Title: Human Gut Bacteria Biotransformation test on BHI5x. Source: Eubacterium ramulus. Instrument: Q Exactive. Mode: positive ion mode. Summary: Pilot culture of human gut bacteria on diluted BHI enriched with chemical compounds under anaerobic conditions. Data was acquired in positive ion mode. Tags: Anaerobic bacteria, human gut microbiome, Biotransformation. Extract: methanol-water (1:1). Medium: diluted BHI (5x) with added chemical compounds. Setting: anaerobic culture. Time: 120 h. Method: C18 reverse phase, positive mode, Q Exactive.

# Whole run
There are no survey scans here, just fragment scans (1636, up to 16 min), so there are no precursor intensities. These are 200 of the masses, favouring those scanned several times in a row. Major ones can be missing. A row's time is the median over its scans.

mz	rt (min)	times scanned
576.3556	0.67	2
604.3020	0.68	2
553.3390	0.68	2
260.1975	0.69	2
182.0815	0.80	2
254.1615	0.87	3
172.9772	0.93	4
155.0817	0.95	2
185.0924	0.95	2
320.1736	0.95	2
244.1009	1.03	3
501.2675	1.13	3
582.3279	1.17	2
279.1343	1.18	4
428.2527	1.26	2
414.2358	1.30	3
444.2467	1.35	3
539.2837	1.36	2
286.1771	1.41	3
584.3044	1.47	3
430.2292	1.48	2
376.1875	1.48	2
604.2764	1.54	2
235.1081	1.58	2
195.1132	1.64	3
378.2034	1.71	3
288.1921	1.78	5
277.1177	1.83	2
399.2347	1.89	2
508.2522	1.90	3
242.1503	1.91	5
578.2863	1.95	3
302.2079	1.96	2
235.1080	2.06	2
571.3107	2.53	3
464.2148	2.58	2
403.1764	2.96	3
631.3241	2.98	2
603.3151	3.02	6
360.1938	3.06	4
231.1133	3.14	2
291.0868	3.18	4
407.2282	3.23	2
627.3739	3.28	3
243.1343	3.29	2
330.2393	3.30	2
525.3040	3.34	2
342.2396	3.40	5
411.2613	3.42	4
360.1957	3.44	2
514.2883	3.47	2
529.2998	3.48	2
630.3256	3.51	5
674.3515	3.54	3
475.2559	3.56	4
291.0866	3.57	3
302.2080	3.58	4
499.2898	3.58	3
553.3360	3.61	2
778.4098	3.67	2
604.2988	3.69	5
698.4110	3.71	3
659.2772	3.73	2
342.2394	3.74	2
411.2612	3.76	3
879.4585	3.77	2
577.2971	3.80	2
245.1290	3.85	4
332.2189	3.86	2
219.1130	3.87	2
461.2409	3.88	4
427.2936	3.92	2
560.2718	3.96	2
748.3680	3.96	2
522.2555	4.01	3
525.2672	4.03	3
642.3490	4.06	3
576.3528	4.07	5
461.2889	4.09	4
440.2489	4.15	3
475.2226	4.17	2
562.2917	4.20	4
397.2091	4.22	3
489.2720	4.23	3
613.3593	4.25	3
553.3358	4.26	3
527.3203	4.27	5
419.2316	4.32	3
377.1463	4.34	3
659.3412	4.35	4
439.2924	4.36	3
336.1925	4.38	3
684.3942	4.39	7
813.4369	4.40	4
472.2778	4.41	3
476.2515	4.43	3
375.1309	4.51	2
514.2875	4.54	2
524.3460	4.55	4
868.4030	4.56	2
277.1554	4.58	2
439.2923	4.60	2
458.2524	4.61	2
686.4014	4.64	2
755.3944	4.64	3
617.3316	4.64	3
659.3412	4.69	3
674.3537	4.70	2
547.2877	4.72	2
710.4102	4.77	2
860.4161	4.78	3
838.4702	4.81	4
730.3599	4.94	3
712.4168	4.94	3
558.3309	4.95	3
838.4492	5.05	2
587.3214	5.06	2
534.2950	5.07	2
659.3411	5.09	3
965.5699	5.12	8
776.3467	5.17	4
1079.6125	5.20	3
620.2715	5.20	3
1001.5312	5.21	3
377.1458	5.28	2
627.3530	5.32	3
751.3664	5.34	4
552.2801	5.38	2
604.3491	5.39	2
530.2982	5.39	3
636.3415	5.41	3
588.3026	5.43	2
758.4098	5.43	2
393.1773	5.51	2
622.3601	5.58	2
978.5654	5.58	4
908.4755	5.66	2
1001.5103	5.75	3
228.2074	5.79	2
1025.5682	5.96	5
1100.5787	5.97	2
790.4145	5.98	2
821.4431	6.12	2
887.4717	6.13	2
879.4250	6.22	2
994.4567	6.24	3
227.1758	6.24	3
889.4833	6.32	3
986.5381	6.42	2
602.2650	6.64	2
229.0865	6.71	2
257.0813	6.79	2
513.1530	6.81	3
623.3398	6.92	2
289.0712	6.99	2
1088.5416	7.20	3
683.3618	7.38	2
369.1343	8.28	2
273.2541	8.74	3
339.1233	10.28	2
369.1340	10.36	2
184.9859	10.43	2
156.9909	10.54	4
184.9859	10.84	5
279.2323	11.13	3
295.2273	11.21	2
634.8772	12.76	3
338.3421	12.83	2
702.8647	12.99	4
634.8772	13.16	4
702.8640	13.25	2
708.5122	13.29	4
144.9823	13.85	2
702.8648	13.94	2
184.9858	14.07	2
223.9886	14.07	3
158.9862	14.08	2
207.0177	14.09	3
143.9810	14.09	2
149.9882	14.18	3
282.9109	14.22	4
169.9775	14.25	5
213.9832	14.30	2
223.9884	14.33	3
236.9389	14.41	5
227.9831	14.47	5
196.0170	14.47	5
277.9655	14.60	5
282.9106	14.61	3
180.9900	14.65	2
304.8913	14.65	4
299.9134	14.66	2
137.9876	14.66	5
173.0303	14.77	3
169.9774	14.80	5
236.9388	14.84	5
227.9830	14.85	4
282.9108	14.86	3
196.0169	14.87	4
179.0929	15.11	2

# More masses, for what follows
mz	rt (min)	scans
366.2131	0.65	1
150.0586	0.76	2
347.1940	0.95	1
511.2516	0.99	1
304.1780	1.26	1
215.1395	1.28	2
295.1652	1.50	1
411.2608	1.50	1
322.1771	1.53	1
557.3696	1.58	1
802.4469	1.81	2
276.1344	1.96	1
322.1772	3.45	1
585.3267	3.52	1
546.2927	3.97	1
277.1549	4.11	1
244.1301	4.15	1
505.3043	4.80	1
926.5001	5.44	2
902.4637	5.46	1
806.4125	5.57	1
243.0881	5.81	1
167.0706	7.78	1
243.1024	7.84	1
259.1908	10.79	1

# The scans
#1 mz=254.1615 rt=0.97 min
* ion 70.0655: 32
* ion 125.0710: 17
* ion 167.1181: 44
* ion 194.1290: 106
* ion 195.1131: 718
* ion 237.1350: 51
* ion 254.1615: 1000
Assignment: Tentatively Verpacamide A, NC(N)=NCCCC1NC(=O)C2CCCN2C1=O or a related isomer (C11H19N5O2, [M+H]+). Estimated probability 0.60.
Peak assignments:
- 70.0655 C4H8N+
- 167.1181 C9H15N2O+ (loss of C2H5N3O)
- 194.1290 C10H16N3O+ (loss of CH4N2O)
- 195.1131 C10H15N2O2+ (loss of CH5N3)
- 237.1350 C11H17N4O2+ (loss of NH3)
- 254.1615 C11H20N5O2+ (precursor)

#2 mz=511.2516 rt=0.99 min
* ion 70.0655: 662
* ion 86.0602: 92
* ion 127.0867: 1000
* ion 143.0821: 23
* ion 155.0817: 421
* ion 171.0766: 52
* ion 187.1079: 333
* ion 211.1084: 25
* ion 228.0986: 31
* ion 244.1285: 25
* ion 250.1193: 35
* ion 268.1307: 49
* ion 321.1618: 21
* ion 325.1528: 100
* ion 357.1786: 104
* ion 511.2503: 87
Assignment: Tentatively CC(NC(=O)C1CCCN1C(=O)CNC(=O)C1CC(O)CN1C(=O)C1CCCN1C(=O)CN)C(=O)O or a related isomer (C22H34N6O8, [M+H]+). Estimated probability 0.65.
Peak assignments:
- 70.0655 C4H8N+
- 86.0602 C4H8NO+
- 127.0867 C6H11N2O+
- 155.0817 C7H11N2O2+
- 171.0766 C7H11N2O3+
- 187.1079 C8H15N2O3+
- 325.1528 C16H23NO6+•
- 511.2503 C22H35N6O8+ (precursor)

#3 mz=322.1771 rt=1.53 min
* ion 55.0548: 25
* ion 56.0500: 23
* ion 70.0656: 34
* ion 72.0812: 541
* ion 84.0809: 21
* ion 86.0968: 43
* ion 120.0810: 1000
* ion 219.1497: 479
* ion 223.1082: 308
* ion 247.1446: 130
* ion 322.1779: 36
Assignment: [M+H]+ of C16H23N3O4; probably Val-Phe-Gly, CC(C)C(N)C(=O)NC(Cc1ccccc1)C(=O)NCC(=O)O or a near isomer. Estimated probability 0.73.
Peak assignments:
- 72.0812 C4H10N+
- 86.0968 C5H12N+
- 120.0810 C8H10N+
- 219.1497 C13H19N2O+
- 223.1082 C11H15N2O3+ (loss of C5H9NO)
- 247.1446 C14H19N2O2+ (loss of C2H5NO2)
- 322.1779 C16H24N3O4+ (precursor)

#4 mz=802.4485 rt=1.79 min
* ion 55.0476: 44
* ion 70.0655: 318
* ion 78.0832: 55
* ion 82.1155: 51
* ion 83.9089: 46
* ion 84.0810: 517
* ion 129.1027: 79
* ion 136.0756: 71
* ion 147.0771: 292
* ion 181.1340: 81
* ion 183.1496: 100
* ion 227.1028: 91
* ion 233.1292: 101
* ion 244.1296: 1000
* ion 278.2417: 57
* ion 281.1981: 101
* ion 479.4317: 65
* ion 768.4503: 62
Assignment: Tentatively CC(NC(=O)C(N)CCCCN)C(=O)NC(C(=O)N1CCCC1C(=O)NC(Cc1ccc(O)cc1)C(=O)N1CCCC1C(=O)NC(CCC(N)=O)C(=O)O)C(C)C or a related isomer (C38H59N9O10, [M+H]+). Estimated probability 0.69.
Peak assignments:
- 70.0655 C4H8N+
- 84.0810 C5H10N+
- 129.1027 C6H13N2O+
- 136.0756 C8H10NO+
- 147.0771 C5H11N2O3+
- 181.1340 C10H17N2O+
- 183.1496 C10H19N2O+
- 227.1028 C10H15N2O4+
- 233.1292 C13H17N2O2+
- 244.1296 C10H18N3O4+
- 278.2417 C9H28N9O+
- 281.1981 C14H25N4O2+
- 479.4317 C28H55N4O2+

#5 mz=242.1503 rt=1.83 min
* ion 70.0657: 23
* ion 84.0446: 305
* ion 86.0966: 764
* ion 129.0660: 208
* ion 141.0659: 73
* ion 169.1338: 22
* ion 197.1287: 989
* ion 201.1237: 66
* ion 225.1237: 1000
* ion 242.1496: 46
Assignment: Tentatively CC(C)CC1NC(=O)C(CCC(N)=O)NC1=O or a related isomer (C11H19N3O3, [M+H]+). Estimated probability 0.64. Class: Carboxylic acids and derivatives.
Peak assignments:
- 84.0446 C4H6NO+
- 86.0966 C5H12N+
- 129.0660 C5H9N2O2+
- 141.0659 C6H9N2O2+
- 197.1287 C10H17N2O2+ (loss of CH3NO)
- 201.1237 C9H17N2O3+ (loss of C2H3N)
- 225.1237 C11H17N2O3+ (loss of NH3)
- 242.1496 C11H20N3O3+ (precursor)

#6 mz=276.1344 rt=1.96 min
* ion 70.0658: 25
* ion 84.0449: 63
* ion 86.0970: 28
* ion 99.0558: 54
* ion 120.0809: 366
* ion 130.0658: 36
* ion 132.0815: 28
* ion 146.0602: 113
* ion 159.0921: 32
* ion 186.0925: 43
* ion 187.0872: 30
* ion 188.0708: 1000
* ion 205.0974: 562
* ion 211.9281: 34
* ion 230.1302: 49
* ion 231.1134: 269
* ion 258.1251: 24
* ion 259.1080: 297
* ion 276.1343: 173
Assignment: Tentatively Alanyl-tryptophan, CC(N)C(=O)NC(Cc1c[nH]c2ccccc12)C(=O)O or a related isomer (C14H17N3O3, [M+H]+). Estimated probability 0.69. Class: Carboxylic acids and derivatives.
Peak assignments:
- 84.0449 C4H6NO+
- 99.0558 C4H7N2O+
- 120.0809 C8H10N+
- 146.0602 C9H8NO+
- 186.0925 C12H12NO+ (loss of C2H6N2O2)
- 188.0708 C11H10NO2+ (loss of C3H8N2O)
- 205.0974 C11H13N2O2+ (loss of C3H5NO)
- 231.1134 C13H15N2O2+ (loss of CH3NO)
- 259.1080 C14H15N2O3+ (loss of NH3)
- 276.1343 C14H18N3O3+ (precursor)

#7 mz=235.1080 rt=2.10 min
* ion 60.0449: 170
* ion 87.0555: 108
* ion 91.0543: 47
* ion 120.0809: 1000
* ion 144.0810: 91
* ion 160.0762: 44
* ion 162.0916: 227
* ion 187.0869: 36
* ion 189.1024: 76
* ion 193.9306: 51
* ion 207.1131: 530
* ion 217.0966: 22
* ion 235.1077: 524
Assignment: Tentatively CYCLO(-PHE-SER), O=C1NC(Cc2ccccc2)C(=O)NC1CO or a related isomer (C12H14N2O3, [M+H]+). Estimated probability 0.63.
Peak assignments:
- 60.0449 C2H6NO+
- 87.0555 C3H7N2O+
- 91.0543 C7H7+
- 120.0809 C8H10N+
- 144.0810 C10H10N+ (loss of C2H5NO3)
- 160.0762 C10H10NO+ (loss of C2H5NO2)
- 162.0916 C10H12NO+ (loss of C2H3NO2)
- 189.1024 C11H13N2O+ (loss of CH2O2)
- 207.1131 C11H15N2O2+ (loss of CO)
- 235.1077 C12H15N2O3+ (precursor)

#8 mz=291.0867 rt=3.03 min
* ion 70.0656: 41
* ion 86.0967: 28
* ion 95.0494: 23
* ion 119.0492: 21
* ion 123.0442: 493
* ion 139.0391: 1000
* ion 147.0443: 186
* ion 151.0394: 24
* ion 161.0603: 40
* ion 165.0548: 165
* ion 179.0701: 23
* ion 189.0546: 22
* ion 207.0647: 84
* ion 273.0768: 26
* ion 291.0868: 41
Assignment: Neutral formula C15H14O6 ([M+H]+); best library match epicatechin, SMILES Oc1cc(O)c2c(c1)OC(c1ccc(O)c(O)c1)C(O)C2. Alternative with the same formula: 3`,4,4`,5,7-Pentahydroxyflavan (Oc1cc(O)c2c(c1)OC(c1ccc(O)c(O)c1)CC2O).
Peak assignments:
- 95.0494 C6H7O+
- 119.0492 C8H7O+
- 123.0442 C7H7O2+
- 139.0391 C7H7O3+
- 147.0443 C9H7O2+
- 151.0394 C8H7O3+
- 161.0603 C10H9O2+
- 165.0548 C9H9O3+
- 179.0701 C10H11O3+
- 189.0546 C11H9O3+
- 207.0647 C11H11O4+ (loss of C4H4O2)
- 273.0768 C15H13O5+ (loss of H2O)
- 291.0868 C15H15O6+ (precursor)

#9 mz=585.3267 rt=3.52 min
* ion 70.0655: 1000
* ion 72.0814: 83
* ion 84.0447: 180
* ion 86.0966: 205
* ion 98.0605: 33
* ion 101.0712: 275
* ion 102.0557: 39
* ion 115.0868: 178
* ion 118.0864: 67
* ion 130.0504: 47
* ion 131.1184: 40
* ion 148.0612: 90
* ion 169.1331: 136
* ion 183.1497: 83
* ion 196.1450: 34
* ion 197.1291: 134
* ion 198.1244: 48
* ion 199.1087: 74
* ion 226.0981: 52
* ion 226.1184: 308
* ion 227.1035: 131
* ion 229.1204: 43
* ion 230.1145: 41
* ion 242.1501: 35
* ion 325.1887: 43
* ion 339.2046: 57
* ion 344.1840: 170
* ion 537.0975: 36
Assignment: Tentatively CC(C)CC(NC(=O)C(CCC(N)=O)NC(=O)C1CCCN1C(=O)C(N)C(C)C)C(=O)NC(CCC(=O)O)C(=O)O or a related isomer (C26H44N6O9, [M+H]+). Estimated probability 0.52. Class: Polypeptides.
Candidates for C26H44N6O9 [M+H]+, with the chance of each:
- 0.36 CC(C)CC(NC(=O)C(CCC(N)=O)NC(=O)C1CCCN1C(=O)C(N)C(C)C)C(=O)NC(CCC(=O)O)C(=O)O
- 0.64 none of these
Peak assignments:
- 70.0655 C4H8N+
- 72.0814 C4H10N+
- 84.0447 C4H6NO+
- 86.0966 C5H12N+
- 101.0712 C4H9N2O+
- 115.0868 C5H11N2O+
- 118.0864 C5H12NO2+
- 130.0504 C5H8NO3+
- 169.1331 C9H17N2O+
- 183.1497 C10H19N2O+
- 197.1291 C10H17N2O2+
- 198.1244 C9H16N3O2+
- 199.1087 C9H15N2O3+
- 226.0981 C13H12N3O+
- 226.1184 C10H16N3O3+
- 229.1204 C11H13N6+
- 230.1145 C9H16N3O4+

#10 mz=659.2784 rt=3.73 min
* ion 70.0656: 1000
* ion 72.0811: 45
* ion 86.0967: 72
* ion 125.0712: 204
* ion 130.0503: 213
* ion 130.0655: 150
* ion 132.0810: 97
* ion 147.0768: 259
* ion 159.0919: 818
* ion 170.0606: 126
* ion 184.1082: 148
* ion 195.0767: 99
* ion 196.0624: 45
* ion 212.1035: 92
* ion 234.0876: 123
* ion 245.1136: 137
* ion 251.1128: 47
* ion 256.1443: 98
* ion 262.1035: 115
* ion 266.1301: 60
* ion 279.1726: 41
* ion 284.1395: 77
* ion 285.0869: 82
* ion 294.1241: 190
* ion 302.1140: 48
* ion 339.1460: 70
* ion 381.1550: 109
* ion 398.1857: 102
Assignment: [M+H]+ of C29H38N8O10; probably NC(=O)CCC(NC(=O)C(CC(=O)O)NC(=O)C(Cc1c[nH]c2ccccc12)NC(=O)C1CCCN1C(=O)C(N)CC(N)=O)C(=O)O or a near isomer. Estimated probability 0.74.
Peak assignments:
- 70.0656 C4H8N+
- 72.0811 C4H10N+
- 86.0967 C5H12N+
- 125.0712 C6H9N2O+
- 130.0503 C5H8NO3+
- 130.0655 C9H8N+
- 132.0810 C9H10N+
- 147.0768 C5H11N2O3+
- 159.0919 C10H11N2+
- 170.0606 C11H8NO+
- 184.1082 C8H14N3O2+
- 195.0767 C9H11N2O3+
- 196.0624 C10H6N5+
- 212.1035 C9H14N3O3+
- 234.0876 C11H12N3O3+
- 245.1136 C10H17N2O5+
- 251.1128 C10H19O7+
- 256.1443 C15H18N3O+
- 262.1035 C9H16N3O6+
- 284.1395 C16H18N3O2+
- 285.0869 C15H13N2O4+
- 294.1241 C17H16N3O2+
- 302.1140 C15H16N3O4+
- 339.1460 C18H19N4O3+

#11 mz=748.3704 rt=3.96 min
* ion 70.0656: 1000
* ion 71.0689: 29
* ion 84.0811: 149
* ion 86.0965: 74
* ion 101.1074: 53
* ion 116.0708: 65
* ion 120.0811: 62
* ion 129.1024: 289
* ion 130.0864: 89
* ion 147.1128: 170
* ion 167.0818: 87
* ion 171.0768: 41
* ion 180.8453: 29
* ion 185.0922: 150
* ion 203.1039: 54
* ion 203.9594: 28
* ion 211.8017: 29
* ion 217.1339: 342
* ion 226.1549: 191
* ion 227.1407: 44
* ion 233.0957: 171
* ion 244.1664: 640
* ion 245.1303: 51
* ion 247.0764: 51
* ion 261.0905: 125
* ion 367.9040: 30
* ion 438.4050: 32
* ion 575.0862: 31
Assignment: [M+H]+ of C35H53N7O9S; probably CSCCC(NC(=O)C(N)CCC(=O)O)C(=O)N1CCCC1C(=O)NC(Cc1ccccc1)C(=O)N1CCCC1C(=O)NC(CCCCN)C(=O)O or a near isomer. Estimated probability 0.77.
Peak assignments:
- 70.0656 C4H8N+
- 84.0811 C5H10N+
- 86.0965 C5H12N+
- 101.1074 C5H13N2+
- 116.0708 C5H10NO2+
- 120.0811 C8H10N+
- 129.1024 C6H13N2O+
- 130.0864 C6H12NO2+
- 147.1128 C6H15N2O2+
- 167.0818 C8H11N2O2+
- 171.0768 C7H11N2O3+
- 185.0922 C8H13N2O3+
- 217.1339 C13H17N2O+
- 226.1549 C11H20N3O2+
- 244.1664 C11H22N3O3+

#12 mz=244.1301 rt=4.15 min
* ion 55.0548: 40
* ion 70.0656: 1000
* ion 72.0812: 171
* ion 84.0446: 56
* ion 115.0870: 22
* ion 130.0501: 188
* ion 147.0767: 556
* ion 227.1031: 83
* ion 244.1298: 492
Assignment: [M+H]+ of C10H17N3O4; probably Pro-Gln, NC(=O)CCC(NC(=O)C1CCCN1)C(=O)O or a near isomer. Estimated probability 0.84. Class: Carboxylic acids and derivatives.
Peak assignments:
- 55.0548 C4H7+
- 70.0656 C4H8N+
- 72.0812 C4H10N+
- 84.0446 C4H6NO+
- 130.0501 C5H8NO3+
- 147.0767 C5H11N2O3+ (loss of C5H7NO)
- 227.1031 C10H15N2O4+ (loss of NH3)
- 244.1298 C10H18N3O4+ (precursor)

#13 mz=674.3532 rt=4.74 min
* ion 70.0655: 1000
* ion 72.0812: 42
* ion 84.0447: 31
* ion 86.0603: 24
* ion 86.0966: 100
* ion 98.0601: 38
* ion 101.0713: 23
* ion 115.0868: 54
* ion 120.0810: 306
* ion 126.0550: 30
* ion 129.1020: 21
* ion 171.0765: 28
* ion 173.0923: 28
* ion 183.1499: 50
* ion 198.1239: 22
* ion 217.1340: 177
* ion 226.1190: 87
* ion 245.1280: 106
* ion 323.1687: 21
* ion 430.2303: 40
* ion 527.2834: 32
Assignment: Tentatively CC(C)C(NC(=O)C(CO)NC(=O)C(CCC(N)=O)NC(=O)C1CCCN1C(=O)C1CCCN1C(=O)C(N)Cc1ccccc1)C(=O)O or a related isomer (C32H47N7O9, [M+H]+). Estimated probability 0.69.
Peak assignments:
- 70.0655 C4H8N+
- 72.0812 C4H10N+
- 86.0966 C5H12N+
- 115.0868 C5H11N2O+
- 120.0810 C8H10N+
- 183.1499 C10H19N2O+
- 217.1340 C13H17N2O+
- 226.1190 C10H16N3O3+
- 245.1280 C14H17N2O2+

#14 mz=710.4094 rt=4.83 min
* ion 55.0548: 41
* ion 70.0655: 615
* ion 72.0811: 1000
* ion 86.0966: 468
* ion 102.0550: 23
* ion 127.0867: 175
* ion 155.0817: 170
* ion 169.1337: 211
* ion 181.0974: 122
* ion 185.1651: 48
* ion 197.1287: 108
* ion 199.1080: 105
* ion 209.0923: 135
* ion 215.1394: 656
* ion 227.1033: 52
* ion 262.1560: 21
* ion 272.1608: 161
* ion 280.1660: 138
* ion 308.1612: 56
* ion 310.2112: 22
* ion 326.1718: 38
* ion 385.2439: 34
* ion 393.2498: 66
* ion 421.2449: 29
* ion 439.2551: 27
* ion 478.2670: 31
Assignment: [M+H]+ of C33H55N7O10; probably CC(C)CC(NC(=O)C(NC(=O)C1CCCN1C(=O)C(N)CCC(=O)O)C(C)C)C(=O)NCC(=O)N1CCCC1C(=O)NC(C(=O)O)C(C)C or a near isomer. Estimated probability 0.74.
Peak assignments:
- 55.0548 C4H7+
- 70.0655 C4H8N+
- 72.0811 C4H10N+
- 86.0966 C5H12N+
- 127.0867 C6H11N2O+
- 155.0817 C7H11N2O2+
- 169.1337 C9H17N2O+
- 181.0974 C9H13N2O2+
- 185.1651 C10H21N2O+
- 197.1287 C10H17N2O2+
- 199.1080 C9H15N2O3+
- 209.0923 C10H13N2O3+
- 215.1394 C10H19N2O3+
- 227.1033 C10H15N2O4+
- 272.1608 C12H22N3O4+
- 280.1660 C14H22N3O3+

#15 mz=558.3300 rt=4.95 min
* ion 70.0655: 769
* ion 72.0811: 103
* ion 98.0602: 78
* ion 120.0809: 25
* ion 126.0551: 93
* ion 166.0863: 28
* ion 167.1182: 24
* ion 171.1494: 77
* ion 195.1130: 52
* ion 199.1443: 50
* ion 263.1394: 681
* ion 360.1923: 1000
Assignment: [M+H]+ of C29H43N5O6; probably CC(C)C(N)C(=O)NC(C(=O)N1CCCC1C(=O)N1CCCC1C(=O)NC(Cc1ccccc1)C(=O)O)C(C)C or a near isomer. Estimated probability 0.78.
Peak assignments:
- 70.0655 C4H8N+
- 72.0811 C4H10N+
- 98.0602 C5H8NO+
- 126.0551 C6H8NO2+
- 171.1494 C9H19N2O+
- 195.1130 C10H15N2O2+
- 199.1443 C10H19N2O2+
- 263.1394 C14H19N2O3+
- 360.1923 C19H26N3O4+

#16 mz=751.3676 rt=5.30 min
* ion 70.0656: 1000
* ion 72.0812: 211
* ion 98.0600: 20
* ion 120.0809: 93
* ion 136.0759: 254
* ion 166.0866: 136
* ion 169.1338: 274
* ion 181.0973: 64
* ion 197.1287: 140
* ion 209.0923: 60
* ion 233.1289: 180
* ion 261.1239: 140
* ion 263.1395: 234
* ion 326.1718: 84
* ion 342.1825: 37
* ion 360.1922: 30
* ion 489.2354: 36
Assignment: Tentatively CC(C)C(NC(=O)C1CCCN1C(=O)C(N)Cc1ccc(O)cc1)C(=O)NC(CCC(=O)O)C(=O)N1CCCC1C(=O)NC(Cc1ccccc1)C(=O)O or a related isomer (C38H50N6O10, [M+H]+). Estimated probability 0.63.
Peak assignments:
- 70.0656 C4H8N+
- 72.0812 C4H10N+
- 120.0809 C8H10N+
- 136.0759 C8H10NO+
- 166.0866 C9H12NO2+
- 169.1338 C9H17N2O+
- 181.0973 C9H13N2O2+
- 197.1287 C10H17N2O2+
- 209.0923 C10H13N2O3+
- 233.1289 C13H17N2O2+
- 261.1239 C14H17N2O3+
- 263.1395 C14H19N2O3+
- 326.1718 C15H24N3O5+

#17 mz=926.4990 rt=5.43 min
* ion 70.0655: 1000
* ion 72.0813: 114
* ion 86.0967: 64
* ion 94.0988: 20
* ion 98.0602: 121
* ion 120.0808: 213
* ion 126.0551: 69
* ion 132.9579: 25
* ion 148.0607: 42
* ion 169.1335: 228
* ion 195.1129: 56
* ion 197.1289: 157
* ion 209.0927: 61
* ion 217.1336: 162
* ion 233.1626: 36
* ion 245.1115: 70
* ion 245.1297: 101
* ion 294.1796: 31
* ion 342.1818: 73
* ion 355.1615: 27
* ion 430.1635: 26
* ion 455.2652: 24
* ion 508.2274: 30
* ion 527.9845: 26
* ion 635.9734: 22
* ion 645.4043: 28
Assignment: Tentatively CCC(C)C(NC(=O)C(Cc1ccccc1)NC(=O)C1CCCN1C(=O)C1CCCN1C(=O)C(N)C(C)C)C(=O)NC(CCC(N)=O)C(=O)N1CCCC1C(=O)NC(CCC(=O)O)C(=O)O or a related isomer (C45H67N9O12, [M+H]+). Estimated probability 0.52.
Candidates for C45H67N9O12 [M+H]+, with the chance of each:
- 0.15 CCC(C)C(NC(=O)C(Cc1ccccc1)NC(=O)C1CCCN1C(=O)C1CCCN1C(=O)C(N)C(C)C)C(=O)NC(CCC(N)=O)C(=O)N1CCCC1C(=O)NC(CCC(=O)O)C(=O)O
- 0.04 CC(C)CC(NC(=O)C(Cc1ccccc1)NC(=O)C1CCCN1C(=O)C1CCCN1C(=O)C(N)C(C)C)C(=O)NC(CCC(N)=O)C(=O)N1CCCC1C(=O)NC(CCC(=O)O)C(=O)O (in silico)
- 0.81 none of these
Peak assignments:
- 70.0655 C4H8N+
- 72.0813 C4H10N+
- 86.0967 C5H12N+
- 98.0602 C5H8NO+
- 120.0808 C8H10N+
- 126.0551 C6H8NO2+
- 148.0607 C5H10NO4+
- 169.1335 C9H17N2O+
- 195.1129 C10H15N2O2+
- 197.1289 C10H17N2O2+
- 209.0927 C10H13N2O3+
- 217.1336 C13H17N2O+
- 245.1297 C14H17N2O2+
- 342.1818 C19H24N3O3+

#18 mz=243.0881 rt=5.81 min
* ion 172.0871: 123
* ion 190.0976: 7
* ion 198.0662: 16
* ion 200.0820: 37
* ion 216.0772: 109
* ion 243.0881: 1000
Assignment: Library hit: lumichrome; C12H10N4O2; [M+H]+; Cc1cc2nc3nc(O)nc(O)c3nc2cc1C. Isomers are not excluded.
Peak assignments:
- 172.0871 C10H10N3+ (loss of C2HNO2)
- 198.0662 C11H8N3O+ (loss of CH3NO)
- 200.0820 C11H10N3O+ (loss of HNCO)
- 216.0772 C11H10N3O2+ (loss of HCN)
- 243.0881 C12H11N4O2+ (precursor)

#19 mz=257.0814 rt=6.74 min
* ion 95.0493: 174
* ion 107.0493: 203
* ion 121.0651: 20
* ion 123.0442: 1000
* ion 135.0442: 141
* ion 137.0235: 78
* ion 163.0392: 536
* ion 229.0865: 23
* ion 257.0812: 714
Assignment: Putatively Dihydrodaidzein (C15H12O4, [M+H]+): O=C1c2ccc(O)cc2OCC1c1ccc(O)cc1.
Peak assignments:
- 95.0493 C6H7O+ from *c1ccc(O)cc1
- 107.0493 C7H7O+
- 121.0651 C8H9O+
- 123.0442 C7H7O2+
- 135.0442 C8H7O2+
- 137.0235 C7H5O3+
- 163.0392 C9H7O3+ from *C1COc2cc(O)ccc2C1=O
- 229.0865 C14H13O3+ (loss of CO)
- 257.0812 C15H13O4+ (precursor)

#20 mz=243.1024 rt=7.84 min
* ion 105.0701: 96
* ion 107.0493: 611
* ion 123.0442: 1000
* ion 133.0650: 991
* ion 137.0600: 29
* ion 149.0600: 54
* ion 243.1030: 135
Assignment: Neutral formula C15H14O3 ([M+H]+); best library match Equol, SMILES Oc1ccc(C2COc3cc(O)ccc3C2)cc1. No standard was run, so an isomer is possible.
Peak assignments:
- 105.0701 C8H9+
- 107.0493 C7H7O+ hydroxybenzyl
- 123.0442 C7H7O2+
- 133.0650 C9H9O+
- 137.0600 C8H9O2+
- 149.0600 C9H9O2+ from *C1COc2cc(O)ccc2C1
- 243.1030 C15H15O3+ (precursor)

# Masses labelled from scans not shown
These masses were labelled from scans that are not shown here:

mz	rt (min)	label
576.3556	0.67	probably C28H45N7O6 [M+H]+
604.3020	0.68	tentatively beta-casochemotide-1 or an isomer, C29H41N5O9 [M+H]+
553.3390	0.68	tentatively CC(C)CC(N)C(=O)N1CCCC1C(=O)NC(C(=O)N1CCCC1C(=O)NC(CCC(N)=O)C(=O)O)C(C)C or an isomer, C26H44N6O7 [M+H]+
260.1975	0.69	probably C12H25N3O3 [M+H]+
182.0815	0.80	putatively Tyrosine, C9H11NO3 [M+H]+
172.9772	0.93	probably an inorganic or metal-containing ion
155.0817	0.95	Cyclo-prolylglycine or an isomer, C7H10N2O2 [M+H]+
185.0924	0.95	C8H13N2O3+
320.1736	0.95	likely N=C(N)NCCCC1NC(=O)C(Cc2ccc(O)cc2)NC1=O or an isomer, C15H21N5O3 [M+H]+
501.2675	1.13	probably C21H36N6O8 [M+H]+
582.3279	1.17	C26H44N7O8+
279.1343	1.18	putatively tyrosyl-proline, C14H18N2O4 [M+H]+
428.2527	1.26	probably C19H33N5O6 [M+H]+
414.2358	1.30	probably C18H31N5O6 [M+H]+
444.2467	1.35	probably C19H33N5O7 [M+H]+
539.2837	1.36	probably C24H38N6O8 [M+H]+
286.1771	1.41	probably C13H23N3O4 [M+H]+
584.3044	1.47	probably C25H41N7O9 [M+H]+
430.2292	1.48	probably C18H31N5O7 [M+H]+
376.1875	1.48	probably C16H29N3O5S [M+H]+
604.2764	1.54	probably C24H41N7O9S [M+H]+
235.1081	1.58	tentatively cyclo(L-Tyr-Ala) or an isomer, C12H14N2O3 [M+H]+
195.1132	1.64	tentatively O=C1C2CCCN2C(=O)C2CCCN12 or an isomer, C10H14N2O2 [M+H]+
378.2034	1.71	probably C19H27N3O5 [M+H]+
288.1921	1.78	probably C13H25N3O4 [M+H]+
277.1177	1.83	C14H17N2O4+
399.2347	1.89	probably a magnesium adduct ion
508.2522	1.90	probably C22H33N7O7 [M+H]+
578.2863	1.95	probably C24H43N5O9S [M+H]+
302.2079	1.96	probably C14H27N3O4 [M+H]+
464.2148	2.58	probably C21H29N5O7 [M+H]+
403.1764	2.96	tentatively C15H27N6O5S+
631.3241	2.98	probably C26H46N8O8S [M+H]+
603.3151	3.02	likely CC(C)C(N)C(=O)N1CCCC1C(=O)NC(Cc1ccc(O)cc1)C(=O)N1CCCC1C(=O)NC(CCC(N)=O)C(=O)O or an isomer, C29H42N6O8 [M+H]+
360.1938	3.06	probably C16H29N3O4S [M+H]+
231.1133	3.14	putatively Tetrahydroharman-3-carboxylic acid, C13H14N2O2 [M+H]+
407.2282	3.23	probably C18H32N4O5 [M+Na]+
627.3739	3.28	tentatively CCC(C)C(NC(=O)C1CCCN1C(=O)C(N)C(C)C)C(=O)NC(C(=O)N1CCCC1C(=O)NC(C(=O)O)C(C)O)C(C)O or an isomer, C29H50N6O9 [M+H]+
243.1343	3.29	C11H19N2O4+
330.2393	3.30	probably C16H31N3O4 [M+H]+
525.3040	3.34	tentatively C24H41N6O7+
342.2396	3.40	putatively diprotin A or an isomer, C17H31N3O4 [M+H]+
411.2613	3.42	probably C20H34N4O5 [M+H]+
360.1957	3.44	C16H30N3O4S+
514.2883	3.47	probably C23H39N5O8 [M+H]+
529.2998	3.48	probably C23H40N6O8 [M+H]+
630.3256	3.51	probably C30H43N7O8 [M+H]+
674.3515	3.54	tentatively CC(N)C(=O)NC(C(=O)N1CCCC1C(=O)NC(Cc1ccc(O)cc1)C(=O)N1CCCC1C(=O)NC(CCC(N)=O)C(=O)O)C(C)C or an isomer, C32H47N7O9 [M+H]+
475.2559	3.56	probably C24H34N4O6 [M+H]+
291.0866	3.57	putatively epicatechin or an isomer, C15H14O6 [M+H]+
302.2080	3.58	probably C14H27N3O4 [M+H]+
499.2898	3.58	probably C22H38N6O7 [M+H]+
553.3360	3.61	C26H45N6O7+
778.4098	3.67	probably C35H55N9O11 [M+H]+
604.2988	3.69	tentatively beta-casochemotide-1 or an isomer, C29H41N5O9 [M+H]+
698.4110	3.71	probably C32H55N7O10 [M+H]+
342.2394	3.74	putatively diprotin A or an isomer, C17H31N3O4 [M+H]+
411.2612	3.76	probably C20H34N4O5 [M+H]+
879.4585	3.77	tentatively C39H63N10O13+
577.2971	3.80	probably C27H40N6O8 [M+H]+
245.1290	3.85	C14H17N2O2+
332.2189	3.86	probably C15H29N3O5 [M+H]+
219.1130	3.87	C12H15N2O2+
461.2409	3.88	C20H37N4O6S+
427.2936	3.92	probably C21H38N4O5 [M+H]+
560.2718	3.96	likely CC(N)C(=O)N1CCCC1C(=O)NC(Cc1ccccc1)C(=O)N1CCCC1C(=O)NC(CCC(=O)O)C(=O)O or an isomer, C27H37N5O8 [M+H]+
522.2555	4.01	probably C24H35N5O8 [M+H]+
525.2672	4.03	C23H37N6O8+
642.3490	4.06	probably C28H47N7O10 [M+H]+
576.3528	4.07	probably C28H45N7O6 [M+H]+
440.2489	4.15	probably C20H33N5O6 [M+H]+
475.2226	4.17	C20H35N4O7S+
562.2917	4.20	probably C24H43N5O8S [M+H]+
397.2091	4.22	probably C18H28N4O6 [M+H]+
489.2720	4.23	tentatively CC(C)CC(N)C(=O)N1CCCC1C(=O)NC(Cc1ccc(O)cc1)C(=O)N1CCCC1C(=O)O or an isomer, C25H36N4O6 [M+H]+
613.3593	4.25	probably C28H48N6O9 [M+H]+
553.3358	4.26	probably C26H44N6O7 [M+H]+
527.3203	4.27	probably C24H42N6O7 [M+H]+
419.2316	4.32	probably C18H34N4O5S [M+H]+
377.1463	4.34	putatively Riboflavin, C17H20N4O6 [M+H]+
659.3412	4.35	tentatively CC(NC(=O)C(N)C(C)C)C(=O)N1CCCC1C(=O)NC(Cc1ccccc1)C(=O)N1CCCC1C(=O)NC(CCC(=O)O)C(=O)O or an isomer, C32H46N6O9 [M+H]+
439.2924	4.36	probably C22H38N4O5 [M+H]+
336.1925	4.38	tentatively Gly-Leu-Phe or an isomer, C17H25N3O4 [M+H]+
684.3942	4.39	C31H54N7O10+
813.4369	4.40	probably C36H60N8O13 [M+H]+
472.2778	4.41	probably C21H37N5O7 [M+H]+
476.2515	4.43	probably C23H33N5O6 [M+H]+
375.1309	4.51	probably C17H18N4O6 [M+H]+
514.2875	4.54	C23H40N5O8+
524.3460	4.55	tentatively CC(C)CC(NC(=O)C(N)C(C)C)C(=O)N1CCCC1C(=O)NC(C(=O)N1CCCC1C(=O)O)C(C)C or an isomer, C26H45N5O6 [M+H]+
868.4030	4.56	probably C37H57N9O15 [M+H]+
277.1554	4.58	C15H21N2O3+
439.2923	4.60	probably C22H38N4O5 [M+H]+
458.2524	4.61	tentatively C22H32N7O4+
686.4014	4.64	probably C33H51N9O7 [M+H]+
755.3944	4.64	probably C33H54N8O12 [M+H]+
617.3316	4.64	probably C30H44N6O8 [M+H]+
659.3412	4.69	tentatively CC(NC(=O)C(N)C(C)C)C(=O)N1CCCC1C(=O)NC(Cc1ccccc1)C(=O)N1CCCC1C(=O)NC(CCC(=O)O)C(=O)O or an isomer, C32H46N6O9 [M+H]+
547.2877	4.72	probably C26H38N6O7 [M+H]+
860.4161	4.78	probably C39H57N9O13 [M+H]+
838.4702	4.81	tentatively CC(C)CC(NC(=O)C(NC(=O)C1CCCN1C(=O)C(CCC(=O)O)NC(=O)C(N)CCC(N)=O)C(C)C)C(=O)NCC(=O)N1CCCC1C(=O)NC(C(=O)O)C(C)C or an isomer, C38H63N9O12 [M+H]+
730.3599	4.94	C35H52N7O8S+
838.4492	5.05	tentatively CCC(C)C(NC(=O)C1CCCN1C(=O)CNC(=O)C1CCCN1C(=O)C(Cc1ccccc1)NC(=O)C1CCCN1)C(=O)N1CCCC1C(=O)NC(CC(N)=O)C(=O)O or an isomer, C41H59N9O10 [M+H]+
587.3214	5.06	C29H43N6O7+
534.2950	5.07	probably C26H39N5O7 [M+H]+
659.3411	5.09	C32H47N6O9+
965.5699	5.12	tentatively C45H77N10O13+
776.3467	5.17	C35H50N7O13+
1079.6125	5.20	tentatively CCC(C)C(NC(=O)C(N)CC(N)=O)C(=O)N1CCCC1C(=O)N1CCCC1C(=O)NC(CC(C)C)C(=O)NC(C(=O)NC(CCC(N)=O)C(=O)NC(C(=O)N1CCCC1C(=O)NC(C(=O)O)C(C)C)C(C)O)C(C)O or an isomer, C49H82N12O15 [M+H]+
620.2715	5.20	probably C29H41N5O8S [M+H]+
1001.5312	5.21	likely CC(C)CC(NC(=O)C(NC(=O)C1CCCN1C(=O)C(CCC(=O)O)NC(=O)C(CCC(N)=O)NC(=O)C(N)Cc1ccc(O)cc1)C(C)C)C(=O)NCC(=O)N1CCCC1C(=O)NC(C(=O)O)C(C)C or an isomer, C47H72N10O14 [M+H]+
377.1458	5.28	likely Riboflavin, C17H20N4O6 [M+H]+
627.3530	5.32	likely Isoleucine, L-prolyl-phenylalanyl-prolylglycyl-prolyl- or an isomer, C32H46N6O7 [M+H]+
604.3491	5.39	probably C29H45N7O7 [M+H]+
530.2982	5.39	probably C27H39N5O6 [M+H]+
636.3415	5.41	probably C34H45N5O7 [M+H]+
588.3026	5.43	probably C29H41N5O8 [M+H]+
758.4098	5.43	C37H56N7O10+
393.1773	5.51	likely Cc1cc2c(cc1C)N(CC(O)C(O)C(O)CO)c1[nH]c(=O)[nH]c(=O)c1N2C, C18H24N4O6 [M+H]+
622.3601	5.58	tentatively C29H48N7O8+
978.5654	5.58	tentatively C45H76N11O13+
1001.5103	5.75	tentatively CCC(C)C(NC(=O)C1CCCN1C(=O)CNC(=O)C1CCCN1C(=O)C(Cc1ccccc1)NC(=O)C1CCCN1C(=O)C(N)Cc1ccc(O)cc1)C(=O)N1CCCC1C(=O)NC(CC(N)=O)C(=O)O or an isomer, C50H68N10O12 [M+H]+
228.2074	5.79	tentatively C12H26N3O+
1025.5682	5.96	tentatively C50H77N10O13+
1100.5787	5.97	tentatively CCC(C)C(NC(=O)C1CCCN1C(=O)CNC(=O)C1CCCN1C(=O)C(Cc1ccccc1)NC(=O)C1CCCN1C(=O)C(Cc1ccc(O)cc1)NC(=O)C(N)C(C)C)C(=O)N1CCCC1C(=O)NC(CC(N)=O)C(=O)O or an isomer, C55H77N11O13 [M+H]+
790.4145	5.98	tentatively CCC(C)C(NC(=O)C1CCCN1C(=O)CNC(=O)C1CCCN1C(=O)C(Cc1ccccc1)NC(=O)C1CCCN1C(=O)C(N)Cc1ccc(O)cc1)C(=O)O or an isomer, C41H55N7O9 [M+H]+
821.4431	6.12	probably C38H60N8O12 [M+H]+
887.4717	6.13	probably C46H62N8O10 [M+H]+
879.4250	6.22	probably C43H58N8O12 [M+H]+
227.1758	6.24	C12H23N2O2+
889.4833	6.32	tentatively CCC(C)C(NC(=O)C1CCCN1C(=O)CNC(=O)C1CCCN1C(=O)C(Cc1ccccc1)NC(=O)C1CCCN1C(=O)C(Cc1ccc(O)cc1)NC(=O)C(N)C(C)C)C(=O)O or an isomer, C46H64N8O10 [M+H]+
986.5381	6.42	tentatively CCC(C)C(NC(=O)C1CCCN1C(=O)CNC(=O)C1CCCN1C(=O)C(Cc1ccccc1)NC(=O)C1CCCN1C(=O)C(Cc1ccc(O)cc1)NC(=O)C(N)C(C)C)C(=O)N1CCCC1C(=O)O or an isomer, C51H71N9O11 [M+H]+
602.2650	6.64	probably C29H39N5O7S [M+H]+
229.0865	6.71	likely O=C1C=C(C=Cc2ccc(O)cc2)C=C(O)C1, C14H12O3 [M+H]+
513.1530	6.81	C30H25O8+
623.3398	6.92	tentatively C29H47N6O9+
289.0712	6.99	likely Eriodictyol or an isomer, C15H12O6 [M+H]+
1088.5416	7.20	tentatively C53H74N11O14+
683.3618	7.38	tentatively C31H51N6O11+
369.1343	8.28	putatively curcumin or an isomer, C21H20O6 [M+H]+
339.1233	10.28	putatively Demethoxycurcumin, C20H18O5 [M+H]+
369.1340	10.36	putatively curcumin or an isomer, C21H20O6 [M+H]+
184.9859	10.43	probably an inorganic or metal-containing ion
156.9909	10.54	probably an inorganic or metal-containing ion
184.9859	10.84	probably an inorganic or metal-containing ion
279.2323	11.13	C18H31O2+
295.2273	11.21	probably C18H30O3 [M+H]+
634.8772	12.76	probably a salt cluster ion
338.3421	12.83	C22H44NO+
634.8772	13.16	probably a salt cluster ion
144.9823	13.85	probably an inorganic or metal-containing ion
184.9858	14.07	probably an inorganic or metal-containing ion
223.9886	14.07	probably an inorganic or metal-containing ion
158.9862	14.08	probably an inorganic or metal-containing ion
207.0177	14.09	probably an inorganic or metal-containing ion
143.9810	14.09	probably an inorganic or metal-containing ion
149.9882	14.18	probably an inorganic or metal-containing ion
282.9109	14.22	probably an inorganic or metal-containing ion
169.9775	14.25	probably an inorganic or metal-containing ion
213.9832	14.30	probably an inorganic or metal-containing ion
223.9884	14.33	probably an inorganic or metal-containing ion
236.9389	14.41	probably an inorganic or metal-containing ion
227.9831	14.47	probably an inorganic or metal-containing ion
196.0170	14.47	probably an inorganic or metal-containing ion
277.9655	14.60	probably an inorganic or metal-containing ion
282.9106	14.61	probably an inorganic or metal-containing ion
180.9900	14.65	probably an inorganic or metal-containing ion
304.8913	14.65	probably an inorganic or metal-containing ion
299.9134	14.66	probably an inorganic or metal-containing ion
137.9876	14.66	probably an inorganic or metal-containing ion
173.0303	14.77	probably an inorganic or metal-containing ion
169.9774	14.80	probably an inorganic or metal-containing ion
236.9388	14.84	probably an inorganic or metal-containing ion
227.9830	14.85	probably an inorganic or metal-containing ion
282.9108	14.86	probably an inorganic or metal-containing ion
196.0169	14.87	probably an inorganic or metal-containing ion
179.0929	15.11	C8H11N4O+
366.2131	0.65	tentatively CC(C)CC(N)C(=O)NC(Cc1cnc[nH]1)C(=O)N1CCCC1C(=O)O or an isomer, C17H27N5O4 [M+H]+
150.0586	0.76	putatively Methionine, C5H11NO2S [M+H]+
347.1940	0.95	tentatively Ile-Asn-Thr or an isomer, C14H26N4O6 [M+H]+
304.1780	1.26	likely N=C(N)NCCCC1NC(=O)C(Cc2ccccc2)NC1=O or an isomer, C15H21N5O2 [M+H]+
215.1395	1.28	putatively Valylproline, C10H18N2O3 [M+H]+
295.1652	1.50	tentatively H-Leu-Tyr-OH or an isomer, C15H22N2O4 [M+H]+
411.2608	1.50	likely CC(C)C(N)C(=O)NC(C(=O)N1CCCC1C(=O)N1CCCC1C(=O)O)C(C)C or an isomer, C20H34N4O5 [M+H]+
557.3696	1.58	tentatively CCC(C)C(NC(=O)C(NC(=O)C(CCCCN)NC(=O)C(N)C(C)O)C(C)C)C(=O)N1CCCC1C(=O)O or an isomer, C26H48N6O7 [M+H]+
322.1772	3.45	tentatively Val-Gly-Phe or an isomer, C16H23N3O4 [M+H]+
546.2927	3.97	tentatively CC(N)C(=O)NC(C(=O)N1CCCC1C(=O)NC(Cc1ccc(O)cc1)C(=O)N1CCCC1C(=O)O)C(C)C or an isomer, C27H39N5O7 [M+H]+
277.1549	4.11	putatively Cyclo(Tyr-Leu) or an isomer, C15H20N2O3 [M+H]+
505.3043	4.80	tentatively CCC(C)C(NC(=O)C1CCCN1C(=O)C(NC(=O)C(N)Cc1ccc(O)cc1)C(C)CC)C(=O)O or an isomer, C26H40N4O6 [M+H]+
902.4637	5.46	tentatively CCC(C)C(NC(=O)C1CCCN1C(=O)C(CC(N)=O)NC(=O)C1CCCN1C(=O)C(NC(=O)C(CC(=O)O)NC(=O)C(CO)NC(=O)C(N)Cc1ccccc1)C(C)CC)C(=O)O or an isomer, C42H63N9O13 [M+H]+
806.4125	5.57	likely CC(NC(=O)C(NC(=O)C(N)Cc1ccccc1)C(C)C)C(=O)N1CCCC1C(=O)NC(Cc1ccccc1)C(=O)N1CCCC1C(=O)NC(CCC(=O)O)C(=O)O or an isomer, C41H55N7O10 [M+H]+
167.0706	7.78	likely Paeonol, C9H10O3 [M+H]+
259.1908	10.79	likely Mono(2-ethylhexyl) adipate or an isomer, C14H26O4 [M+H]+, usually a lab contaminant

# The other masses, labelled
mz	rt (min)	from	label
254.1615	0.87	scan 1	tentatively Verpacamide A or an isomer, C11H19N5O2 [M+H]+
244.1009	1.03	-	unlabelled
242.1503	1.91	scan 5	tentatively CC(C)CC1NC(=O)C(CCC(N)=O)NC1=O or an isomer, C11H19N3O3 [M+H]+
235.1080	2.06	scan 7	tentatively CYCLO(-PHE-SER) or an isomer, C12H14N2O3 [M+H]+
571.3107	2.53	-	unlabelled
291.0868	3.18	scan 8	putatively epicatechin or an isomer, C15H14O6 [M+H]+
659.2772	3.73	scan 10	likely NC(=O)CCC(NC(=O)C(CC(=O)O)NC(=O)C(Cc1c[nH]c2ccccc12)NC(=O)C1CCCN1C(=O)C(N)CC(N)=O)C(=O)O or an isomer, C29H38N8O10 [M+H]+
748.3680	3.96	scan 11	likely CSCCC(NC(=O)C(N)CCC(=O)O)C(=O)N1CCCC1C(=O)NC(Cc1ccccc1)C(=O)N1CCCC1C(=O)NC(CCCCN)C(=O)O or an isomer, C35H53N7O9S [M+H]+
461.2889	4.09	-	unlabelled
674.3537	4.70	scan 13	tentatively CC(C)C(NC(=O)C(CO)NC(=O)C(CCC(N)=O)NC(=O)C1CCCN1C(=O)C1CCCN1C(=O)C(N)Cc1ccccc1)C(=O)O or an isomer, C32H47N7O9 [M+H]+
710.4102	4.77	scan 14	likely CC(C)CC(NC(=O)C(NC(=O)C1CCCN1C(=O)C(N)CCC(=O)O)C(C)C)C(=O)NCC(=O)N1CCCC1C(=O)NC(C(=O)O)C(C)C or an isomer, C33H55N7O10 [M+H]+
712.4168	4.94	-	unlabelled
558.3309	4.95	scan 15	likely CC(C)C(N)C(=O)NC(C(=O)N1CCCC1C(=O)N1CCCC1C(=O)NC(Cc1ccccc1)C(=O)O)C(C)C or an isomer, C29H43N5O6 [M+H]+
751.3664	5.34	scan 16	tentatively CC(C)C(NC(=O)C1CCCN1C(=O)C(N)Cc1ccc(O)cc1)C(=O)NC(CCC(=O)O)C(=O)N1CCCC1C(=O)NC(Cc1ccccc1)C(=O)O or an isomer, C38H50N6O10 [M+H]+
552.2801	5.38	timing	probably [M+Na]+ of the molecule that gives 530.2982 (C27H39N5O6)
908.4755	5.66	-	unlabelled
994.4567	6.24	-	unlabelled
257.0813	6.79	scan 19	putatively Dihydrodaidzein, C15H12O4 [M+H]+
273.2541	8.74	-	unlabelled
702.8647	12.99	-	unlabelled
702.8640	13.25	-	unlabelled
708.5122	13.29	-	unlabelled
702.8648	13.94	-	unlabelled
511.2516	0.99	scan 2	tentatively CC(NC(=O)C1CCCN1C(=O)CNC(=O)C1CC(O)CN1C(=O)C1CCCN1C(=O)CN)C(=O)O or an isomer, C22H34N6O8 [M+H]+
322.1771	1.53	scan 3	likely Val-Phe-Gly or an isomer, C16H23N3O4 [M+H]+
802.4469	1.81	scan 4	tentatively CC(NC(=O)C(N)CCCCN)C(=O)NC(C(=O)N1CCCC1C(=O)NC(Cc1ccc(O)cc1)C(=O)N1CCCC1C(=O)NC(CCC(N)=O)C(=O)O)C(C)C or an isomer, C38H59N9O10 [M+H]+
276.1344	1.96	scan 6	tentatively Alanyl-tryptophan or an isomer, C14H17N3O3 [M+H]+
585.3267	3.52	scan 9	tentatively CC(C)CC(NC(=O)C(CCC(N)=O)NC(=O)C1CCCN1C(=O)C(N)C(C)C)C(=O)NC(CCC(=O)O)C(=O)O or an isomer, C26H44N6O9 [M+H]+
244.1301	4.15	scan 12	likely Pro-Gln or an isomer, C10H17N3O4 [M+H]+
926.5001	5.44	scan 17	tentatively CCC(C)C(NC(=O)C(Cc1ccccc1)NC(=O)C1CCCN1C(=O)C1CCCN1C(=O)C(N)C(C)C)C(=O)NC(CCC(N)=O)C(=O)N1CCCC1C(=O)NC(CCC(=O)O)C(=O)O or an isomer, C45H67N9O12 [M+H]+
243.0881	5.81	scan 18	putatively lumichrome, C12H10N4O2 [M+H]+
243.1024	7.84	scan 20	putatively Equol, C15H14O3 [M+H]+

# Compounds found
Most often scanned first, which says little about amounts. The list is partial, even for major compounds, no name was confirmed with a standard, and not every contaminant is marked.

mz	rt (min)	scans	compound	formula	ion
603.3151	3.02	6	likely CC(C)C(N)C(=O)N1CCCC1C(=O)NC(Cc1ccc(O)cc1)C(=O)N1CCCC1C(=O)NC(CCC(N)=O)C(=O)O or an isomer	C29H42N6O8	[M+H]+
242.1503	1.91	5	tentatively CC(C)CC1NC(=O)C(CCC(N)=O)NC1=O or an isomer	C11H19N3O3	[M+H]+
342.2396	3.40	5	putatively diprotin A or an isomer	C17H31N3O4	[M+H]+
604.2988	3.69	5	tentatively beta-casochemotide-1 or an isomer	C29H41N5O9	[M+H]+
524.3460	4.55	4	tentatively CC(C)CC(NC(=O)C(N)C(C)C)C(=O)N1CCCC1C(=O)NC(C(=O)N1CCCC1C(=O)O)C(C)C or an isomer	C26H45N5O6	[M+H]+
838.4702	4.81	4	tentatively CC(C)CC(NC(=O)C(NC(=O)C1CCCN1C(=O)C(CCC(=O)O)NC(=O)C(N)CCC(N)=O)C(C)C)C(=O)NCC(=O)N1CCCC1C(=O)NC(C(=O)O)C(C)C or an isomer	C38H63N9O12	[M+H]+
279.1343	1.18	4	putatively tyrosyl-proline	C14H18N2O4	[M+H]+
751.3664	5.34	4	tentatively CC(C)C(NC(=O)C1CCCN1C(=O)C(N)Cc1ccc(O)cc1)C(=O)NC(CCC(=O)O)C(=O)N1CCCC1C(=O)NC(Cc1ccccc1)C(=O)O or an isomer	C38H50N6O10	[M+H]+
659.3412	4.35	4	tentatively CC(NC(=O)C(N)C(C)C)C(=O)N1CCCC1C(=O)NC(Cc1ccccc1)C(=O)N1CCCC1C(=O)NC(CCC(=O)O)C(=O)O or an isomer	C32H46N6O9	[M+H]+
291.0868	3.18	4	putatively epicatechin or an isomer	C15H14O6	[M+H]+
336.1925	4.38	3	tentatively Gly-Leu-Phe or an isomer	C17H25N3O4	[M+H]+
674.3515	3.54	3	tentatively CC(N)C(=O)NC(C(=O)N1CCCC1C(=O)NC(Cc1ccc(O)cc1)C(=O)N1CCCC1C(=O)NC(CCC(N)=O)C(=O)O)C(C)C or an isomer	C32H47N7O9	[M+H]+
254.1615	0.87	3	tentatively Verpacamide A or an isomer	C11H19N5O2	[M+H]+
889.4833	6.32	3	tentatively CCC(C)C(NC(=O)C1CCCN1C(=O)CNC(=O)C1CCCN1C(=O)C(Cc1ccccc1)NC(=O)C1CCCN1C(=O)C(Cc1ccc(O)cc1)NC(=O)C(N)C(C)C)C(=O)O or an isomer	C46H64N8O10	[M+H]+
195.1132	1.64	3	tentatively O=C1C2CCCN2C(=O)C2CCCN12 or an isomer	C10H14N2O2	[M+H]+
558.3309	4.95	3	likely CC(C)C(N)C(=O)NC(C(=O)N1CCCC1C(=O)N1CCCC1C(=O)NC(Cc1ccccc1)C(=O)O)C(C)C or an isomer	C29H43N5O6	[M+H]+
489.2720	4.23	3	tentatively CC(C)CC(N)C(=O)N1CCCC1C(=O)NC(Cc1ccc(O)cc1)C(=O)N1CCCC1C(=O)O or an isomer	C25H36N4O6	[M+H]+
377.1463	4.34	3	putatively Riboflavin	C17H20N4O6	[M+H]+
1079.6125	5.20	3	tentatively CCC(C)C(NC(=O)C(N)CC(N)=O)C(=O)N1CCCC1C(=O)N1CCCC1C(=O)NC(CC(C)C)C(=O)NC(C(=O)NC(CCC(N)=O)C(=O)NC(C(=O)N1CCCC1C(=O)NC(C(=O)O)C(C)C)C(C)O)C(C)O or an isomer	C49H82N12O15	[M+H]+
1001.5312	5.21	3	likely CC(C)CC(NC(=O)C(NC(=O)C1CCCN1C(=O)C(CCC(=O)O)NC(=O)C(CCC(N)=O)NC(=O)C(N)Cc1ccc(O)cc1)C(C)C)C(=O)NCC(=O)N1CCCC1C(=O)NC(C(=O)O)C(C)C or an isomer	C47H72N10O14	[M+H]+
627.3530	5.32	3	likely Isoleucine, L-prolyl-phenylalanyl-prolylglycyl-prolyl- or an isomer	C32H46N6O7	[M+H]+
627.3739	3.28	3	tentatively CCC(C)C(NC(=O)C1CCCN1C(=O)C(N)C(C)C)C(=O)NC(C(=O)N1CCCC1C(=O)NC(C(=O)O)C(C)O)C(C)O or an isomer	C29H50N6O9	[M+H]+
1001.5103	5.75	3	tentatively CCC(C)C(NC(=O)C1CCCN1C(=O)CNC(=O)C1CCCN1C(=O)C(Cc1ccccc1)NC(=O)C1CCCN1C(=O)C(N)Cc1ccc(O)cc1)C(=O)N1CCCC1C(=O)NC(CC(N)=O)C(=O)O or an isomer	C50H68N10O12	[M+H]+
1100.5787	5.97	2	tentatively CCC(C)C(NC(=O)C1CCCN1C(=O)CNC(=O)C1CCCN1C(=O)C(Cc1ccccc1)NC(=O)C1CCCN1C(=O)C(Cc1ccc(O)cc1)NC(=O)C(N)C(C)C)C(=O)N1CCCC1C(=O)NC(CC(N)=O)C(=O)O or an isomer	C55H77N11O13	[M+H]+
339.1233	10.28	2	putatively Demethoxycurcumin	C20H18O5	[M+H]+
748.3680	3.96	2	likely CSCCC(NC(=O)C(N)CCC(=O)O)C(=O)N1CCCC1C(=O)NC(Cc1ccccc1)C(=O)N1CCCC1C(=O)NC(CCCCN)C(=O)O or an isomer	C35H53N7O9S	[M+H]+
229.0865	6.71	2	likely O=C1C=C(C=Cc2ccc(O)cc2)C=C(O)C1	C14H12O3	[M+H]+
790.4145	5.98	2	tentatively CCC(C)C(NC(=O)C1CCCN1C(=O)CNC(=O)C1CCCN1C(=O)C(Cc1ccccc1)NC(=O)C1CCCN1C(=O)C(N)Cc1ccc(O)cc1)C(=O)O or an isomer	C41H55N7O9	[M+H]+
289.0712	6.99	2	likely Eriodictyol or an isomer	C15H12O6	[M+H]+
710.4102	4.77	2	likely CC(C)CC(NC(=O)C(NC(=O)C1CCCN1C(=O)C(N)CCC(=O)O)C(C)C)C(=O)NCC(=O)N1CCCC1C(=O)NC(C(=O)O)C(C)C or an isomer	C33H55N7O10	[M+H]+
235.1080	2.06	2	tentatively CYCLO(-PHE-SER) or an isomer	C12H14N2O3	[M+H]+
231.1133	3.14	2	putatively Tetrahydroharman-3-carboxylic acid	C13H14N2O2	[M+H]+
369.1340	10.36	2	putatively curcumin or an isomer	C21H20O6	[M+H]+
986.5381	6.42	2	tentatively CCC(C)C(NC(=O)C1CCCN1C(=O)CNC(=O)C1CCCN1C(=O)C(Cc1ccccc1)NC(=O)C1CCCN1C(=O)C(Cc1ccc(O)cc1)NC(=O)C(N)C(C)C)C(=O)N1CCCC1C(=O)O or an isomer	C51H71N9O11	[M+H]+
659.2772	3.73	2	likely NC(=O)CCC(NC(=O)C(CC(=O)O)NC(=O)C(Cc1c[nH]c2ccccc12)NC(=O)C1CCCN1C(=O)C(N)CC(N)=O)C(=O)O or an isomer	C29H38N8O10	[M+H]+
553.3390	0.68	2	tentatively CC(C)CC(N)C(=O)N1CCCC1C(=O)NC(C(=O)N1CCCC1C(=O)NC(CCC(N)=O)C(=O)O)C(C)C or an isomer	C26H44N6O7	[M+H]+
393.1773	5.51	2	likely Cc1cc2c(cc1C)N(CC(O)C(O)C(O)CO)c1[nH]c(=O)[nH]c(=O)c1N2C	C18H24N4O6	[M+H]+
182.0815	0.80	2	putatively Tyrosine	C9H11NO3	[M+H]+
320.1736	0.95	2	likely N=C(N)NCCCC1NC(=O)C(Cc2ccc(O)cc2)NC1=O or an isomer	C15H21N5O3	[M+H]+
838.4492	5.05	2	tentatively CCC(C)C(NC(=O)C1CCCN1C(=O)CNC(=O)C1CCCN1C(=O)C(Cc1ccccc1)NC(=O)C1CCCN1)C(=O)N1CCCC1C(=O)NC(CC(N)=O)C(=O)O or an isomer	C41H59N9O10	[M+H]+
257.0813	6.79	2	putatively Dihydrodaidzein	C15H12O4	[M+H]+
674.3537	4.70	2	tentatively CC(C)C(NC(=O)C(CO)NC(=O)C(CCC(N)=O)NC(=O)C1CCCN1C(=O)C1CCCN1C(=O)C(N)Cc1ccccc1)C(=O)O or an isomer	C32H47N7O9	[M+H]+
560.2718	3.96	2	likely CC(N)C(=O)N1CCCC1C(=O)NC(Cc1ccccc1)C(=O)N1CCCC1C(=O)NC(CCC(=O)O)C(=O)O or an isomer	C27H37N5O8	[M+H]+
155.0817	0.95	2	Cyclo-prolylglycine or an isomer	C7H10N2O2	[M+H]+
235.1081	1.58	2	tentatively cyclo(L-Tyr-Ala) or an isomer	C12H14N2O3	[M+H]+
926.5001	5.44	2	tentatively CCC(C)C(NC(=O)C(Cc1ccccc1)NC(=O)C1CCCN1C(=O)C1CCCN1C(=O)C(N)C(C)C)C(=O)NC(CCC(N)=O)C(=O)N1CCCC1C(=O)NC(CCC(=O)O)C(=O)O or an isomer	C45H67N9O12	[M+H]+
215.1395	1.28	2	putatively Valylproline	C10H18N2O3	[M+H]+
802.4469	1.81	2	tentatively CC(NC(=O)C(N)CCCCN)C(=O)NC(C(=O)N1CCCC1C(=O)NC(Cc1ccc(O)cc1)C(=O)N1CCCC1C(=O)NC(CCC(N)=O)C(=O)O)C(C)C or an isomer	C38H59N9O10	[M+H]+
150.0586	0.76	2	putatively Methionine	C5H11NO2S	[M+H]+
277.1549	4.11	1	putatively Cyclo(Tyr-Leu) or an isomer	C15H20N2O3	[M+H]+
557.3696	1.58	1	tentatively CCC(C)C(NC(=O)C(NC(=O)C(CCCCN)NC(=O)C(N)C(C)O)C(C)C)C(=O)N1CCCC1C(=O)O or an isomer	C26H48N6O7	[M+H]+
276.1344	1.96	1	tentatively Alanyl-tryptophan or an isomer	C14H17N3O3	[M+H]+
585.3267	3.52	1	tentatively CC(C)CC(NC(=O)C(CCC(N)=O)NC(=O)C1CCCN1C(=O)C(N)C(C)C)C(=O)NC(CCC(=O)O)C(=O)O or an isomer	C26H44N6O9	[M+H]+
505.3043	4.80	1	tentatively CCC(C)C(NC(=O)C1CCCN1C(=O)C(NC(=O)C(N)Cc1ccc(O)cc1)C(C)CC)C(=O)O or an isomer	C26H40N4O6	[M+H]+
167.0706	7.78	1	likely Paeonol	C9H10O3	[M+H]+
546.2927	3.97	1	tentatively CC(N)C(=O)NC(C(=O)N1CCCC1C(=O)NC(Cc1ccc(O)cc1)C(=O)N1CCCC1C(=O)O)C(C)C or an isomer	C27H39N5O7	[M+H]+
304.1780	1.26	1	likely N=C(N)NCCCC1NC(=O)C(Cc2ccccc2)NC1=O or an isomer	C15H21N5O2	[M+H]+
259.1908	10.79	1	likely Mono(2-ethylhexyl) adipate or an isomer, usually a lab contaminant	C14H26O4	[M+H]+
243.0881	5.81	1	putatively lumichrome	C12H10N4O2	[M+H]+
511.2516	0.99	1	tentatively CC(NC(=O)C1CCCN1C(=O)CNC(=O)C1CC(O)CN1C(=O)C1CCCN1C(=O)CN)C(=O)O or an isomer	C22H34N6O8	[M+H]+
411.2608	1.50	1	likely CC(C)C(N)C(=O)NC(C(=O)N1CCCC1C(=O)N1CCCC1C(=O)O)C(C)C or an isomer	C20H34N4O5	[M+H]+
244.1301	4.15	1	likely Pro-Gln or an isomer	C10H17N3O4	[M+H]+
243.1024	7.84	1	putatively Equol	C15H14O3	[M+H]+
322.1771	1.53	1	likely Val-Phe-Gly or an isomer	C16H23N3O4	[M+H]+
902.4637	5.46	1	tentatively CCC(C)C(NC(=O)C1CCCN1C(=O)C(CC(N)=O)NC(=O)C1CCCN1C(=O)C(NC(=O)C(CC(=O)O)NC(=O)C(CO)NC(=O)C(N)Cc1ccccc1)C(C)CC)C(=O)O or an isomer	C42H63N9O13	[M+H]+
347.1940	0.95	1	tentatively Ile-Asn-Thr or an isomer	C14H26N4O6	[M+H]+
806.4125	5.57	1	likely CC(NC(=O)C(NC(=O)C(N)Cc1ccccc1)C(C)C)C(=O)N1CCCC1C(=O)NC(Cc1ccccc1)C(=O)N1CCCC1C(=O)NC(CCC(=O)O)C(=O)O or an isomer	C41H55N7O10	[M+H]+
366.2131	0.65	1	tentatively CC(C)CC(N)C(=O)NC(Cc1cnc[nH]1)C(=O)N1CCCC1C(=O)O or an isomer	C17H27N5O4	[M+H]+
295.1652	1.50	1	tentatively H-Leu-Tyr-OH or an isomer	C15H22N2O4	[M+H]+
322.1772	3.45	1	tentatively Val-Gly-Phe or an isomer	C16H23N3O4	[M+H]+